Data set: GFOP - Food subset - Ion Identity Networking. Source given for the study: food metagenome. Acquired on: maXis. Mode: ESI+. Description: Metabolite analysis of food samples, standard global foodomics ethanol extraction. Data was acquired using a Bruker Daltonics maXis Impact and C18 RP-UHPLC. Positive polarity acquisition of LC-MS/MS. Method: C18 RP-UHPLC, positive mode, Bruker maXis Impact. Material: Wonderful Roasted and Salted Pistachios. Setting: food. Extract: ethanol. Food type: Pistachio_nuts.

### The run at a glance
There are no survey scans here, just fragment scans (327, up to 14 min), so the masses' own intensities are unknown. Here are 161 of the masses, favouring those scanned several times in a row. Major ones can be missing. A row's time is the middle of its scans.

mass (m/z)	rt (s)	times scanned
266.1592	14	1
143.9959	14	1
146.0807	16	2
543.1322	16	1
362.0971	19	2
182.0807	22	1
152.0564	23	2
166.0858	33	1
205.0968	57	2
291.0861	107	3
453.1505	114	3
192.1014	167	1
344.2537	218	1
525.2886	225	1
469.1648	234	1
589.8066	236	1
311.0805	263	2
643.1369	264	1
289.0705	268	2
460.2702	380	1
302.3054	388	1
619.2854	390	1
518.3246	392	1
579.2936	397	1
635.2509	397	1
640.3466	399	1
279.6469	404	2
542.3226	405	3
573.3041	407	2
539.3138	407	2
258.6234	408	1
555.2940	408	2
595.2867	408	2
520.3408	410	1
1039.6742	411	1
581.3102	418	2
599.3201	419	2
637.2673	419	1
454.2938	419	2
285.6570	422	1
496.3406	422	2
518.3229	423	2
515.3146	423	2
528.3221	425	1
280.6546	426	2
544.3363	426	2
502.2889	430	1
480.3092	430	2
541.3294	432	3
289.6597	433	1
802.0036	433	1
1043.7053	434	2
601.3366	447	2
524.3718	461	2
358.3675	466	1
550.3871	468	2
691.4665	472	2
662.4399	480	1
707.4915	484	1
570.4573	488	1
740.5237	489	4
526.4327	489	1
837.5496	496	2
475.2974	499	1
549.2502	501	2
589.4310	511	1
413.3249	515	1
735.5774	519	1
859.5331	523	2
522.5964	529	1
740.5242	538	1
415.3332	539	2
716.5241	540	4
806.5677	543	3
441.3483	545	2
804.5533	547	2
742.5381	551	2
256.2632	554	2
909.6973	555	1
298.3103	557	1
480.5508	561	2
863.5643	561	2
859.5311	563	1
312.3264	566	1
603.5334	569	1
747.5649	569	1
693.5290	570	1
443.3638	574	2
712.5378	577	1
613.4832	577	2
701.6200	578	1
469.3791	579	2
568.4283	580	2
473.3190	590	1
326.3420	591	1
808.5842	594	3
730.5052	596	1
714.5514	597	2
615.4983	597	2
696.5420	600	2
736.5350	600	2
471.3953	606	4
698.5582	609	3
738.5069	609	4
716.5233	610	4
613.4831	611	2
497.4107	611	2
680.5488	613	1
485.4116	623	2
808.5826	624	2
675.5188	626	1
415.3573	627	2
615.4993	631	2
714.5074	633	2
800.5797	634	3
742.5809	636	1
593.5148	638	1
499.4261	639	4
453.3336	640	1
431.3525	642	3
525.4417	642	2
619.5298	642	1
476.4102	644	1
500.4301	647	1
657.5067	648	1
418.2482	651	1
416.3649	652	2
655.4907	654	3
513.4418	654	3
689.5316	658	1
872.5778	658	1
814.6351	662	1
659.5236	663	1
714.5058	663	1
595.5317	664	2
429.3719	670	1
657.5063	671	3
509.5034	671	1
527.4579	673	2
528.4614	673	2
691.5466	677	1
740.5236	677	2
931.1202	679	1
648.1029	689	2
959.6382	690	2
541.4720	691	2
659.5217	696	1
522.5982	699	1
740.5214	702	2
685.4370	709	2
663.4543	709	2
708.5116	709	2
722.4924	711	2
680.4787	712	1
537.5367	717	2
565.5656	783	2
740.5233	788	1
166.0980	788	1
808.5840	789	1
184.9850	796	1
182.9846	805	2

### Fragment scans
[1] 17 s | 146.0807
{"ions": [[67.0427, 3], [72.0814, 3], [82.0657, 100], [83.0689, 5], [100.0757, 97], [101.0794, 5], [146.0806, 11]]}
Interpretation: [M+H]+ of C6H11NO3; best candidate, uncertain: CN1CC(O)CC1C(=O)O. Estimated probability 0.62. Class: Carboxylic acids and derivatives.
Peak assignments: 82.0657 C5H8N+; 100.0757 C5H10NO+; 146.0806 C6H12NO3+ (precursor)
Chance of each structure for C6H11NO3 [M+H]+: CN1CC(O)CC1C(=O)O (62%); O=C(O)C1CCC(O)CN1 (7%); (4-hydroxy-1-methylpyrrolidin-2-yl) formate, CN1CC(O)CC1OC=O (4%); none of these (27%)

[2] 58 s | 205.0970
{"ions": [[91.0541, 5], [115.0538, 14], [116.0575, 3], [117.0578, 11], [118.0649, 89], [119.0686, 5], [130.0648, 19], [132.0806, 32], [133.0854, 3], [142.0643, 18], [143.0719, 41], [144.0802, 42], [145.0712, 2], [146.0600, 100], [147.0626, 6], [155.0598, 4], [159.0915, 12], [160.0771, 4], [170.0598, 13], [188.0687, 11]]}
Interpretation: Putatively Tryptophan (C11H12N2O2, [M+H]+): NC(Cc1c[nH]c2ccccc12)C(=O)O.
Peak assignments: 91.0541 C7H7+; 115.0538 C9H7+; 117.0578 C8H7N+•; 118.0649 C8H8N+ from *c1c[nH]c2ccccc12; 130.0648 C9H8N+ indolylmethyl (quinolinium); 132.0806 C9H10N+ from *Cc1c[nH]c2ccccc12; 142.0643 C10H8N+; 143.0719 C10H9N+•; 144.0802 C10H10N+; 146.0600 C9H8NO+; 159.0915 C10H11N2+ tryptophan immonium; 170.0598 C11H8NO+

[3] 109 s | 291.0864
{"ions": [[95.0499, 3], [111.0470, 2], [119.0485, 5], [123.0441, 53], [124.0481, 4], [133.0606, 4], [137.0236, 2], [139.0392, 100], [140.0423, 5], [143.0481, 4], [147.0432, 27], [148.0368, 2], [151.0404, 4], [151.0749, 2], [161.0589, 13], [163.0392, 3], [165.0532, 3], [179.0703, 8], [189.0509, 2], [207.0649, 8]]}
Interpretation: [M+H]+, C15H14O6, Oc1cc(O)c2c(c1)OC(c1ccc(O)c(O)c1)C(O)C2, epicatechin [level 2] Ambiguous: 3`,4,4`,5,7-Pentahydroxyflavan (Oc1cc(O)c2c(c1)OC(c1ccc(O)c(O)c1)CC2O) fits too.
Peak assignments: 95.0499 C6H7O+; 119.0485 C8H7O+; 123.0441 C7H7O2+; 139.0392 C7H7O3+; 143.0481 C10H7O+; 147.0432 C9H7O2+; 161.0589 C10H9O2+; 163.0392 C9H7O3+; 165.0532 C9H9O3+; 179.0703 C10H11O3+; 207.0649 C11H11O4+

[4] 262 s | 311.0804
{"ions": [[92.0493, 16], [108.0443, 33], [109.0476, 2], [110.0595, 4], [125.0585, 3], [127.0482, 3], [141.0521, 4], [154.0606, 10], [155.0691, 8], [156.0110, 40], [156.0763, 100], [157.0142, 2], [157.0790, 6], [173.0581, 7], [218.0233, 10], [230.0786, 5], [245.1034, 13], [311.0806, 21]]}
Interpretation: [M+H]+ of C12H14N4O4S, probably Sulfadimethoxine, COc1cc(NS(=O)(=O)c2ccc(N)cc2)nc(OC)n1. Estimated probability 0.79. Class: Benzene and substituted derivatives.
Peak assignments: 92.0493 C6H6N+ from *c1ccc(N)cc1; 108.0443 C6H6NO+; 154.0606 C6H8N3O2+ from *Nc1cc(OC)nc(OC)n1; 155.0691 C8H11O3+; 156.0110 C6H6NO2S+ from *S(=O)(=O)c1ccc(N)cc1; 156.0763 C6H10N3O2+ from *Nc1cc(OC)nc(OC)n1; 218.0233 C6H8N3O4S+ from *S(=O)(=O)Nc1cc(OC)nc(OC)n1; 245.1034 C12H13N4O2+; 311.0806 C12H15N4O4S+ (precursor)
Chance of each structure for C12H14N4O4S [M+H]+: Sulfadimethoxine, COc1cc(NS(=O)(=O)c2ccc(N)cc2)nc(OC)n1 (79%); sulphamoprine, COc1cc(OC)nc(NS(=O)(=O)c2ccc(N)cc2)n1 (9%); Sulfadoxine, COc1ncnc(NS(=O)(=O)c2ccc(N)cc2)c1OC (5%); none of these (7%)

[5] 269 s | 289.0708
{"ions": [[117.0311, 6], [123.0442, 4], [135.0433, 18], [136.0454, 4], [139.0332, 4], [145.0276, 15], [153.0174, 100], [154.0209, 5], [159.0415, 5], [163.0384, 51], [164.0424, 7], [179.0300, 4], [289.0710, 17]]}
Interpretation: Putatively Eriodictyol (C15H12O6, [M+H]+): O=C1CC(c2ccc(O)c(O)c2)Oc2cc(O)cc(O)c21 Ambiguous: O=C1c2cc(O)cc(O)c2OCC1c1ccc(O)c(O)c1 fits too.
Peak assignments: 123.0442 C7H7O2+; 135.0433 C8H7O2+; 145.0276 C9H5O2+; 153.0174 C7H5O4+; 163.0384 C9H7O3+; 289.0710 C15H13O6+ (precursor)

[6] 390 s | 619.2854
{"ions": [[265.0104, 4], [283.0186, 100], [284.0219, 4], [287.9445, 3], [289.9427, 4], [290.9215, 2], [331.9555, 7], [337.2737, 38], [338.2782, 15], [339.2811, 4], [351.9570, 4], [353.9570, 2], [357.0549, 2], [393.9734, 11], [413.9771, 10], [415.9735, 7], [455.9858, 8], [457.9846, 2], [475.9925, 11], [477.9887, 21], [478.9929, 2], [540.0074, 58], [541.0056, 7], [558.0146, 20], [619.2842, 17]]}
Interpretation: Probably LPI 18:2, C27H49O12P, as [M+Na]+. Estimated probability 0.80.
Peak assignments: 283.0186 C6H13NaO9P+; 337.2737 C21H37O3+; 619.2842 C27H49NaO12P+ (precursor)

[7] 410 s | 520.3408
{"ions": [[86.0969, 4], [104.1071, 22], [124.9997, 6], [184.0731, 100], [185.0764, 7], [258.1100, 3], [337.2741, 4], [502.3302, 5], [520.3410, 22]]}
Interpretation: LPC 18:2, C26H50NO7P, [M+H]+; lysophosphatidylcholine by its class-specific fragments.
Peak assignments: 104.1071 C5H14NO+; 124.9997 C2H6O4P+; 184.0731 C5H15NO4P+; 502.3302 C26H49NO6P+; 520.3410 C26H51NO7P+ (precursor)

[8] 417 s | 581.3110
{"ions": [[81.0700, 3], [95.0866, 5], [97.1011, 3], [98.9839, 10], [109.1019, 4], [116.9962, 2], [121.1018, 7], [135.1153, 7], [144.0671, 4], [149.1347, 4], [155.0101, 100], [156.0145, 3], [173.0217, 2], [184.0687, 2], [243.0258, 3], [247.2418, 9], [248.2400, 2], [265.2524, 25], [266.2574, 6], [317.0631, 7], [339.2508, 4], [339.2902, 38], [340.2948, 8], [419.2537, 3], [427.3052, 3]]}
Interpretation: A weak lead: LPI 18:1, C27H51O12P, [M+H-H2O]+. Estimated probability 0.54.
Peak assignments: 98.9839 H4O4P+; 121.1018 C9H13+; 155.0101 C3H8O5P+; 247.2418 C18H31+; 265.2524 C18H33O+; 339.2902 C21H39O3+

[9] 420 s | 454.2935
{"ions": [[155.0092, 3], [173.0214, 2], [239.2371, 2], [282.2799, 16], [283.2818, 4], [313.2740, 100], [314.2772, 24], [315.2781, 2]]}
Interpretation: lysophosphatidylethanolamine; LPE 16:0; C21H44NO7P; [M+H]+.
Peak assignments: 282.2799 C18H36NO+; 313.2740 C19H37O3+

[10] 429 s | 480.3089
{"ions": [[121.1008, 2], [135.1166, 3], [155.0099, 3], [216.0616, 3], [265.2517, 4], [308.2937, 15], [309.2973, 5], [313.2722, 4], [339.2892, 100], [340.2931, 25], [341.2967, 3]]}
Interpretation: Level 3: LPE 18:1 | C23H46NO7P | [M+H]+.
Peak assignments: 308.2937 C20H38NO+; 339.2892 C21H39O3+

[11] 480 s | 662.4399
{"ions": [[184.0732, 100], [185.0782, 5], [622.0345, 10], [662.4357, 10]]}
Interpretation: Probably PS O-28:2, C34H64NO9P, as [M+H]+. Estimated probability 0.74.
Peak assignments: 184.0732 C5H15NO4P+; 662.4357 C34H65NO9P+ (precursor)

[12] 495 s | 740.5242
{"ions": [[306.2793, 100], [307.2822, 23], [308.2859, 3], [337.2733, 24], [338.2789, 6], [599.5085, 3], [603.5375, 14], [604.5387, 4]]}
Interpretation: [M+H]+ of C41H74NO8P: LNAPE 18:2/N-18:2, CCCCCC=CCC=CCCCCCCCC(=O)NCCOP(=O)(O)OCC(O)COC(=O)CCCCCCCC=CCC=CCCCCC, or an isomer much like it. Estimated probability 0.97.
Peak assignments: 306.2793 C20H36NO+; 337.2733 C21H37O3+; 603.5375 C39H71O4+
Chance of each structure for C41H74NO8P [M+H]+: LNAPE 18:2/N-18:2, CCCCCC=CCC=CCCCCCCCC(=O)NCCOP(=O)(O)OCC(O)COC(=O)CCCCCCCC=CCC=CCCCCC (36%); none of these (64%)

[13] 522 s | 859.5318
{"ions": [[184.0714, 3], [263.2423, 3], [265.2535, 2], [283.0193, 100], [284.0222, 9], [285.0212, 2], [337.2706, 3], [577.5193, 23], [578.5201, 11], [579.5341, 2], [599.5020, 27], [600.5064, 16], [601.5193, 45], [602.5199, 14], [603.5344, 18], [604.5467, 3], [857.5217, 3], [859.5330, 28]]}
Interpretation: A weak lead: PI 36:4, C45H79O13P, [M+H]+. A better scan would help confirm this. Estimated probability 0.53.
Peak assignments: 283.0193 C8H12O9P+; 577.5193 C37H69O4+; 599.5020 C39H67O4+; 600.5064 C39H68O4+•; 601.5193 C39H69O4+; 603.5344 C39H71O4+; 859.5330 C45H80O13P+ (precursor)

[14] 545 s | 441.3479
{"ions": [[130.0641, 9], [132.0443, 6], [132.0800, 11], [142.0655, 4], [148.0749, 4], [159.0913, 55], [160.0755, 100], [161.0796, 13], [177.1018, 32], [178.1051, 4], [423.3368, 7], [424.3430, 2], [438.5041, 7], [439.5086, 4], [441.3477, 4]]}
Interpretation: Tentative: FA 18:1 amide of serotonin (C28H44N2O2, [M+H]+).
Peak assignments: 130.0641 C9H8N+; 132.0443 C8H6NO+; 132.0800 C9H10N+; 142.0655 C10H8N+; 148.0749 C9H10NO+; 159.0913 C10H11N2+; 160.0755 C10H10NO+; 177.1018 C10H13N2O+; 423.3368 C28H43N2O+; 441.3477 C28H45N2O2+ (precursor)

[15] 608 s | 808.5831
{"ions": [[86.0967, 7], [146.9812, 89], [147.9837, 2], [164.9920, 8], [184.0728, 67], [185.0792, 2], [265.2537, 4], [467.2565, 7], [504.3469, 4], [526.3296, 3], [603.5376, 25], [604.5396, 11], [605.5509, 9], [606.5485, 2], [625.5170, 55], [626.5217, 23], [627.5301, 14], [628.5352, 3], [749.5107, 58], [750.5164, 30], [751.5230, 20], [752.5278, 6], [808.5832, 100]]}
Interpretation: Probably PC 36:2, C44H84NO8P, as [M+Na]+. Another ion of the same compound would help confirm this. Estimated probability 0.87.
Peak assignments: 86.0967 C5H12N+; 146.9812 C2H5NaO4P+; 164.9920 C2H7NaO5P+; 265.2537 C18H33O+; 605.5509 C39H73O4+; 749.5107 C41H75NaO8P+; 750.5164 C41H76NaO8P+•; 751.5230 C41H77NaO8P+; 808.5832 C44H84NNaO8P+ (precursor)

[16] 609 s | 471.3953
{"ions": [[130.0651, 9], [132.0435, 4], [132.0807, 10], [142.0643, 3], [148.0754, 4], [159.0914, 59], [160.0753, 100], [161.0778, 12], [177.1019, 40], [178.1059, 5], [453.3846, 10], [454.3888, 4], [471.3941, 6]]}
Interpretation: [M+H]+ of C30H50N2O2. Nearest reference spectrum N-arachinoyl-5-hydroxytryptamide, CCCCCCCCCCCCCCCCCCCC(=O)NCCc1c[nH]c2ccc(O)cc12; the fit is partial, so an isomer is as likely. Chain, branch and double-bond positions are not determined.
Peak assignments: 130.0651 C9H8N+; 132.0435 C8H6NO+; 132.0807 C9H10N+; 142.0643 C10H8N+; 148.0754 C9H10NO+; 159.0914 C10H11N2+; 160.0753 C10H10NO+; 177.1019 C10H13N2O+; 453.3846 C30H49N2O+; 471.3941 C30H51N2O2+ (precursor)

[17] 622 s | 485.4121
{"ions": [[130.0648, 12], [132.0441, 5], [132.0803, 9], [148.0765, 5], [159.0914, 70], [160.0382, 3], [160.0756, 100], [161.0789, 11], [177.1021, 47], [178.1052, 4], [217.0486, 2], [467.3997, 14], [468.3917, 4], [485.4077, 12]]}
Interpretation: C31H52N2O2, [M+H]+: CCCCCCCCCCCCCCCCCCCCC(=O)NCCc1c[nH]c2ccc(O)cc12 or an isomer (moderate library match). Chain isomers are possible.
Peak assignments: 132.0803 C9H10N+; 148.0765 C9H10NO+; 160.0756 C10H10NO+; 177.1021 C10H13N2O+; 485.4077 C31H53N2O2+ (precursor)

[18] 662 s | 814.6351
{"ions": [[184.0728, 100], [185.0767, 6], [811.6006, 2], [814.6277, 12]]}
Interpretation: [M+H]+ of PC 38:2, C46H88NO8P (rule-based lipid annotation).
Peak assignments: 184.0728 C5H15NO4P+; 814.6277 C46H89NO8P+ (precursor)

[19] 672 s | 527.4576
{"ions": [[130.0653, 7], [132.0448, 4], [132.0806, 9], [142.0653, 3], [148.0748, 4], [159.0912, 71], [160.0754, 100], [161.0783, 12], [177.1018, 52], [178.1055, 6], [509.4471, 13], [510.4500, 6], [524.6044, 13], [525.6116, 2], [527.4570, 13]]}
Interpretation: Likely N-lignoceroyl-5-hydroxytryptamide, CCCCCCCCCCCCCCCCCCCCCCCC(=O)NCCc1c[nH]c2ccc(O)cc12 or a close isomer (C34H58N2O2, [M+H]+). Estimated probability 0.79.
Peak assignments: 130.0653 C9H8N+; 132.0448 C8H6NO+; 132.0806 C9H10N+; 148.0748 C9H10NO+; 159.0912 C10H11N2+; 160.0754 C10H10NO+; 177.1018 C10H13N2O+; 509.4471 C34H57N2O+; 527.4570 C34H59N2O2+ (precursor)

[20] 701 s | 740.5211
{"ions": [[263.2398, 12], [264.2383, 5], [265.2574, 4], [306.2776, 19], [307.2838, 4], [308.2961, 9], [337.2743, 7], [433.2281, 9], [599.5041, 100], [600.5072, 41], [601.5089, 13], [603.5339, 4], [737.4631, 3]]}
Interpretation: [M+H]+ of PE 36:4, C41H74NO8P (rule-based lipid annotation).
Peak assignments: 306.2776 C20H36NO+; 308.2961 C20H38NO+; 337.2743 C21H37O3+; 599.5041 C39H67O4+

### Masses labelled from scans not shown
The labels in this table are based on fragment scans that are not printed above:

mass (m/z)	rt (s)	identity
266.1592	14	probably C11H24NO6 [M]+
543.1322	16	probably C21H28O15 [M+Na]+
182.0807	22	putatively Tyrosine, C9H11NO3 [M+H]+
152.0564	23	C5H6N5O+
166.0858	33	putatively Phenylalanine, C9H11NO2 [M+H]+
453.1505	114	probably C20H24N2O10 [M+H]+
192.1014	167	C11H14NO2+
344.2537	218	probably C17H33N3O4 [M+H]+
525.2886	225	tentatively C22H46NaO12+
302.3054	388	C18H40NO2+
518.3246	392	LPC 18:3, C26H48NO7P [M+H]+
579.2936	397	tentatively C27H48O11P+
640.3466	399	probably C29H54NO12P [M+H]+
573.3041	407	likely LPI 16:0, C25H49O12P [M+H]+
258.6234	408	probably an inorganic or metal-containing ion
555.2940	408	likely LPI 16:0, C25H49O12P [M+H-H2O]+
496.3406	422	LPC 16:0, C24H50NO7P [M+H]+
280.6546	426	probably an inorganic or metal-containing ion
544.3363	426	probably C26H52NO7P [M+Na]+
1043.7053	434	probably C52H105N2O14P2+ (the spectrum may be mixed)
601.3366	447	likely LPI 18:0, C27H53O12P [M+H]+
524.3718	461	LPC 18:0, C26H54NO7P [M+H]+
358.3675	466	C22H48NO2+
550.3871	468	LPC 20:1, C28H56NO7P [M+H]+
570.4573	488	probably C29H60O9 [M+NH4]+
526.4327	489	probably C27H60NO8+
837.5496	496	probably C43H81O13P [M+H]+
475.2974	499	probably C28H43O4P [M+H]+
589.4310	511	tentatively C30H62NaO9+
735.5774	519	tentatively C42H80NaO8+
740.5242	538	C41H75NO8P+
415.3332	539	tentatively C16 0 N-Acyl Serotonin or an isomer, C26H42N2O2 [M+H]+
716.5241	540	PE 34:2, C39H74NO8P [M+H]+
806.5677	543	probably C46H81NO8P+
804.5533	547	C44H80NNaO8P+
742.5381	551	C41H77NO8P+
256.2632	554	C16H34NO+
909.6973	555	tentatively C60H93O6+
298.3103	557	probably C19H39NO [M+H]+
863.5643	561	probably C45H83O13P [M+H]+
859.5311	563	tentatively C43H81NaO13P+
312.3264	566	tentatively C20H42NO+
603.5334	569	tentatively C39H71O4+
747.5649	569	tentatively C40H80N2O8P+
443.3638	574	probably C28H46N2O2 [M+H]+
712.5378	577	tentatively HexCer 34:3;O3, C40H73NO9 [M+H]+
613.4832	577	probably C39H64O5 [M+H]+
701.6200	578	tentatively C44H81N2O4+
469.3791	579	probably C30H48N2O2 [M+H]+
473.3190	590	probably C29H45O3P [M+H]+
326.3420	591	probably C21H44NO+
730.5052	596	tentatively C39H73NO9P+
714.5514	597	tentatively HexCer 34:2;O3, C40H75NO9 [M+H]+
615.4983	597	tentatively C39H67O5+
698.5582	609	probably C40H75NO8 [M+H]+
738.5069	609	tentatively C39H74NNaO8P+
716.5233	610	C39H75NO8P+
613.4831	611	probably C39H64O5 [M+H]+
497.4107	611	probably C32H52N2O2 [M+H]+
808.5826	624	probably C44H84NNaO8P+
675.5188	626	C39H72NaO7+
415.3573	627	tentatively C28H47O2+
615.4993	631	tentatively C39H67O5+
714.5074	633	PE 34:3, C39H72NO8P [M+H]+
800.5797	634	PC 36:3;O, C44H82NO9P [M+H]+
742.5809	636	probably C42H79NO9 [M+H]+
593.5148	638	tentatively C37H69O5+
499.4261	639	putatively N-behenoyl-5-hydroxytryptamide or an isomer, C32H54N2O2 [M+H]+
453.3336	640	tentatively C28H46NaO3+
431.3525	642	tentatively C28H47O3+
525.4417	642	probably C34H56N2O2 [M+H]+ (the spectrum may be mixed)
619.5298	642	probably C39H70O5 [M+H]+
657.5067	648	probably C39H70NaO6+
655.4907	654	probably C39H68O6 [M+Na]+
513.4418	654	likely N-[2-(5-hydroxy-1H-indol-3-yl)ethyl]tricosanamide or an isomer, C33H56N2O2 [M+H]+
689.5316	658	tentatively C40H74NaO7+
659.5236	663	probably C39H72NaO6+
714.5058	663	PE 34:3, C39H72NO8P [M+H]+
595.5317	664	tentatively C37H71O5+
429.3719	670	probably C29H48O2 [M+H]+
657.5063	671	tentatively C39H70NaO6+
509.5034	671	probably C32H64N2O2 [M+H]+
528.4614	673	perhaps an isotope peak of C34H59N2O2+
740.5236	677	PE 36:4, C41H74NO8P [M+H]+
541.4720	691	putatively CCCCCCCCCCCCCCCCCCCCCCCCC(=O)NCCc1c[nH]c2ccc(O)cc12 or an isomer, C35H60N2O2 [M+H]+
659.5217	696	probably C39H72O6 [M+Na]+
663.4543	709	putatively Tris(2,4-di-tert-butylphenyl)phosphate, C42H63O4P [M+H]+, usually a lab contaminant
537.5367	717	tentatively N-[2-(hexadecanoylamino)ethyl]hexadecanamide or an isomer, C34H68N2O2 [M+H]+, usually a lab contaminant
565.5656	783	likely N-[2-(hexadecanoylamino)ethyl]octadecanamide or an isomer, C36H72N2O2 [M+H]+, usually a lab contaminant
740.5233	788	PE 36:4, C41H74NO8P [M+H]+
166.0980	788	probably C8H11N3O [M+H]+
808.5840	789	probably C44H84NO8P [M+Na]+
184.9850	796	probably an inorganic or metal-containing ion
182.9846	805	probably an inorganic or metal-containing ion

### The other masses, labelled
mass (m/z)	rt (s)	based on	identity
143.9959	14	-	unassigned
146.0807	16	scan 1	tentatively CN1CC(O)CC1C(=O)O, C6H11NO3 [M+H]+
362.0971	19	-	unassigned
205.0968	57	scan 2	putatively Tryptophan, C11H12N2O2 [M+H]+
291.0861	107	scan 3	putatively epicatechin or an isomer, C15H14O6 [M+H]+
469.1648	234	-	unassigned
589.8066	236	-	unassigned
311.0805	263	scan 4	likely Sulfadimethoxine, C12H14N4O4S [M+H]+, often an added standard
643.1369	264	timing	probably [2M+Na]+ of the molecule that gives 311.0805 (likely Sulfadimethoxine), often an added standard
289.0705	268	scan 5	putatively Eriodictyol or an isomer, C15H12O6 [M+H]+
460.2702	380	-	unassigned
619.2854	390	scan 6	likely LPI 18:2, C27H49O12P [M+Na]+
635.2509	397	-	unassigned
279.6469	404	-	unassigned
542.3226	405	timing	probably [M+Na]+ of the molecule that gives 520.3408 (LPC 18:2)
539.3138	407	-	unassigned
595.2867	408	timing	probably [M+Na]+ of the molecule that gives 573.3041 (likely LPI 16:0)
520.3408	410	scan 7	LPC 18:2, C26H50NO7P [M+H]+
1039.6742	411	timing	probably [2M+H]+ of the molecule that gives 520.3408 (LPC 18:2)
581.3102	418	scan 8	tentatively LPI 18:1, C27H51O12P [M+H-H2O]+
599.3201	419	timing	probably [M+H]+ of the molecule that gives 581.3102 (tentatively LPI 18:1)
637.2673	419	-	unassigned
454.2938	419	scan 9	LPE 16:0, C21H44NO7P [M+H]+
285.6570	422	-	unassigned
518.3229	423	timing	probably [M+Na]+ of the molecule that gives 496.3406 (LPC 16:0)
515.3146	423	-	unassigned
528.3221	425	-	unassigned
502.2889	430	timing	probably [M+Na]+ of the molecule that gives 480.3092 (LPE 18:1)
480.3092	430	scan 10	LPE 18:1, C23H46NO7P [M+H]+
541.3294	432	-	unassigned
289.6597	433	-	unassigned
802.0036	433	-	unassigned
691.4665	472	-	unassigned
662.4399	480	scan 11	likely PS O-28:2, C34H64NO9P [M+H]+
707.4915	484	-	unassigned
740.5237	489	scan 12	LNAPE 18:2/N-18:2 or an isomer, C41H74NO8P [M+H]+
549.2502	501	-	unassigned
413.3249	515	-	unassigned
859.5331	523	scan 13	tentatively PI 36:4, C45H79O13P [M+H]+
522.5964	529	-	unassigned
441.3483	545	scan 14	tentatively FA 18:1 amide of serotonin or an isomer, C28H44N2O2 [M+H]+
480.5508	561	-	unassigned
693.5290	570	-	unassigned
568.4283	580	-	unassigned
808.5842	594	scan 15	likely PC 36:2, C44H84NO8P [M+Na]+
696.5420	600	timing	probably [M+H-H2O]+ of the molecule that gives 714.5514 (tentatively HexCer 34:2;O3)
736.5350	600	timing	probably [M+Na]+ of the molecule that gives 714.5514 (tentatively HexCer 34:2;O3)
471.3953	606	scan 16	tentatively N-arachinoyl-5-hydroxytryptamide or an isomer, C30H50N2O2 [M+H]+
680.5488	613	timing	probably [M+H-H2O]+ of the molecule that gives 698.5582 (C40H75NO8)
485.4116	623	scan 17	tentatively CCCCCCCCCCCCCCCCCCCCC(=O)NCCc1c[nH]c2ccc(O)cc12 or an isomer, C31H52N2O2 [M+H]+
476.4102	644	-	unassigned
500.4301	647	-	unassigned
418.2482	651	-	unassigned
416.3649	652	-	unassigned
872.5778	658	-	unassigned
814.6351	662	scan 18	PC 38:2, C46H88NO8P [M+H]+
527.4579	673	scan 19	likely N-lignoceroyl-5-hydroxytryptamide or an isomer, C34H58N2O2 [M+H]+
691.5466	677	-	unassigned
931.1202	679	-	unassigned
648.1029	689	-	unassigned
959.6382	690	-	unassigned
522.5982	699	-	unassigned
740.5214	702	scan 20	PE 36:4, C41H74NO8P [M+H]+
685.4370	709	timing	probably [M+Na]+ of the molecule that gives 663.4543 (putatively Tris(2,4-di-tert-butylphenyl)phosphate), usually a lab contaminant
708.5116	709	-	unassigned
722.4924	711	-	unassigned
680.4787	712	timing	probably [M+NH4]+ of the molecule that gives 663.4543 (putatively Tris(2,4-di-tert-butylphenyl)phosphate), usually a lab contaminant

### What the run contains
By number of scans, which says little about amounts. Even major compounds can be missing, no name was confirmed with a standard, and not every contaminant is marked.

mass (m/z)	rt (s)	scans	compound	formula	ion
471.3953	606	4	tentatively N-arachinoyl-5-hydroxytryptamide or an isomer	C30H50N2O2	[M+H]+
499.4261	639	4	putatively N-behenoyl-5-hydroxytryptamide or an isomer	C32H54N2O2	[M+H]+
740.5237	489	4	LNAPE 18:2/N-18:2 or an isomer	C41H74NO8P	[M+H]+
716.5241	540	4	PE 34:2	C39H74NO8P	[M+H]+
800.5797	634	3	PC 36:3;O	C44H82NO9P	[M+H]+
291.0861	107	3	putatively epicatechin or an isomer	C15H14O6	[M+H]+
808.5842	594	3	likely PC 36:2	C44H84NO8P	[M+Na]+
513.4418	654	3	likely N-[2-(5-hydroxy-1H-indol-3-yl)ethyl]tricosanamide or an isomer	C33H56N2O2	[M+H]+
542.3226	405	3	LPC 18:2	C26H50NO7P	probably [M+Na]+
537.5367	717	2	tentatively N-[2-(hexadecanoylamino)ethyl]hexadecanamide or an isomer, usually a lab contaminant	C34H68N2O2	[M+H]+
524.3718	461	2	LPC 18:0	C26H54NO7P	[M+H]+
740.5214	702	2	PE 36:4	C41H74NO8P	[M+H]+
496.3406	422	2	LPC 16:0	C24H50NO7P	[M+H]+
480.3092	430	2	LPE 18:1	C23H46NO7P	[M+H]+
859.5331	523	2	tentatively PI 36:4	C45H79O13P	[M+H]+
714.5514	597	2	tentatively HexCer 34:2;O3	C40H75NO9	[M+H]+
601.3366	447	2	likely LPI 18:0	C27H53O12P	[M+H]+
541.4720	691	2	putatively CCCCCCCCCCCCCCCCCCCCCCCCC(=O)NCCc1c[nH]c2ccc(O)cc12 or an isomer	C35H60N2O2	[M+H]+
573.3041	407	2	likely LPI 16:0	C25H49O12P	[M+H]+
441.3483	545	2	tentatively FA 18:1 amide of serotonin or an isomer	C28H44N2O2	[M+H]+
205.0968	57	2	putatively Tryptophan	C11H12N2O2	[M+H]+
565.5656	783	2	likely N-[2-(hexadecanoylamino)ethyl]octadecanamide or an isomer, usually a lab contaminant	C36H72N2O2	[M+H]+
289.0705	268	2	putatively Eriodictyol or an isomer	C15H12O6	[M+H]+
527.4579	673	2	likely N-lignoceroyl-5-hydroxytryptamide or an isomer	C34H58N2O2	[M+H]+
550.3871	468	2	LPC 20:1	C28H56NO7P	[M+H]+
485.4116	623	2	tentatively CCCCCCCCCCCCCCCCCCCCC(=O)NCCc1c[nH]c2ccc(O)cc12 or an isomer	C31H52N2O2	[M+H]+
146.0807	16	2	tentatively CN1CC(O)CC1C(=O)O	C6H11NO3	[M+H]+
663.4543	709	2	putatively Tris(2,4-di-tert-butylphenyl)phosphate, usually a lab contaminant	C42H63O4P	[M+H]+
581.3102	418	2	tentatively LPI 18:1	C27H51O12P	[M+H-H2O]+
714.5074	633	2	PE 34:3	C39H72NO8P	[M+H]+
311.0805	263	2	likely Sulfadimethoxine, often an added standard	C12H14N4O4S	[M+H]+
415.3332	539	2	tentatively C16 0 N-Acyl Serotonin or an isomer	C26H42N2O2	[M+H]+
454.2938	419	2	LPE 16:0	C21H44NO7P	[M+H]+
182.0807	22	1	putatively Tyrosine	C9H11NO3	[M+H]+
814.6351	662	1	PC 38:2	C46H88NO8P	[M+H]+
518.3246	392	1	LPC 18:3	C26H48NO7P	[M+H]+
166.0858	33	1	putatively Phenylalanine	C9H11NO2	[M+H]+
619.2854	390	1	likely LPI 18:2	C27H49O12P	[M+Na]+
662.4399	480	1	likely PS O-28:2	C34H64NO9P	[M+H]+
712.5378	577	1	tentatively HexCer 34:3;O3	C40H73NO9	[M+H]+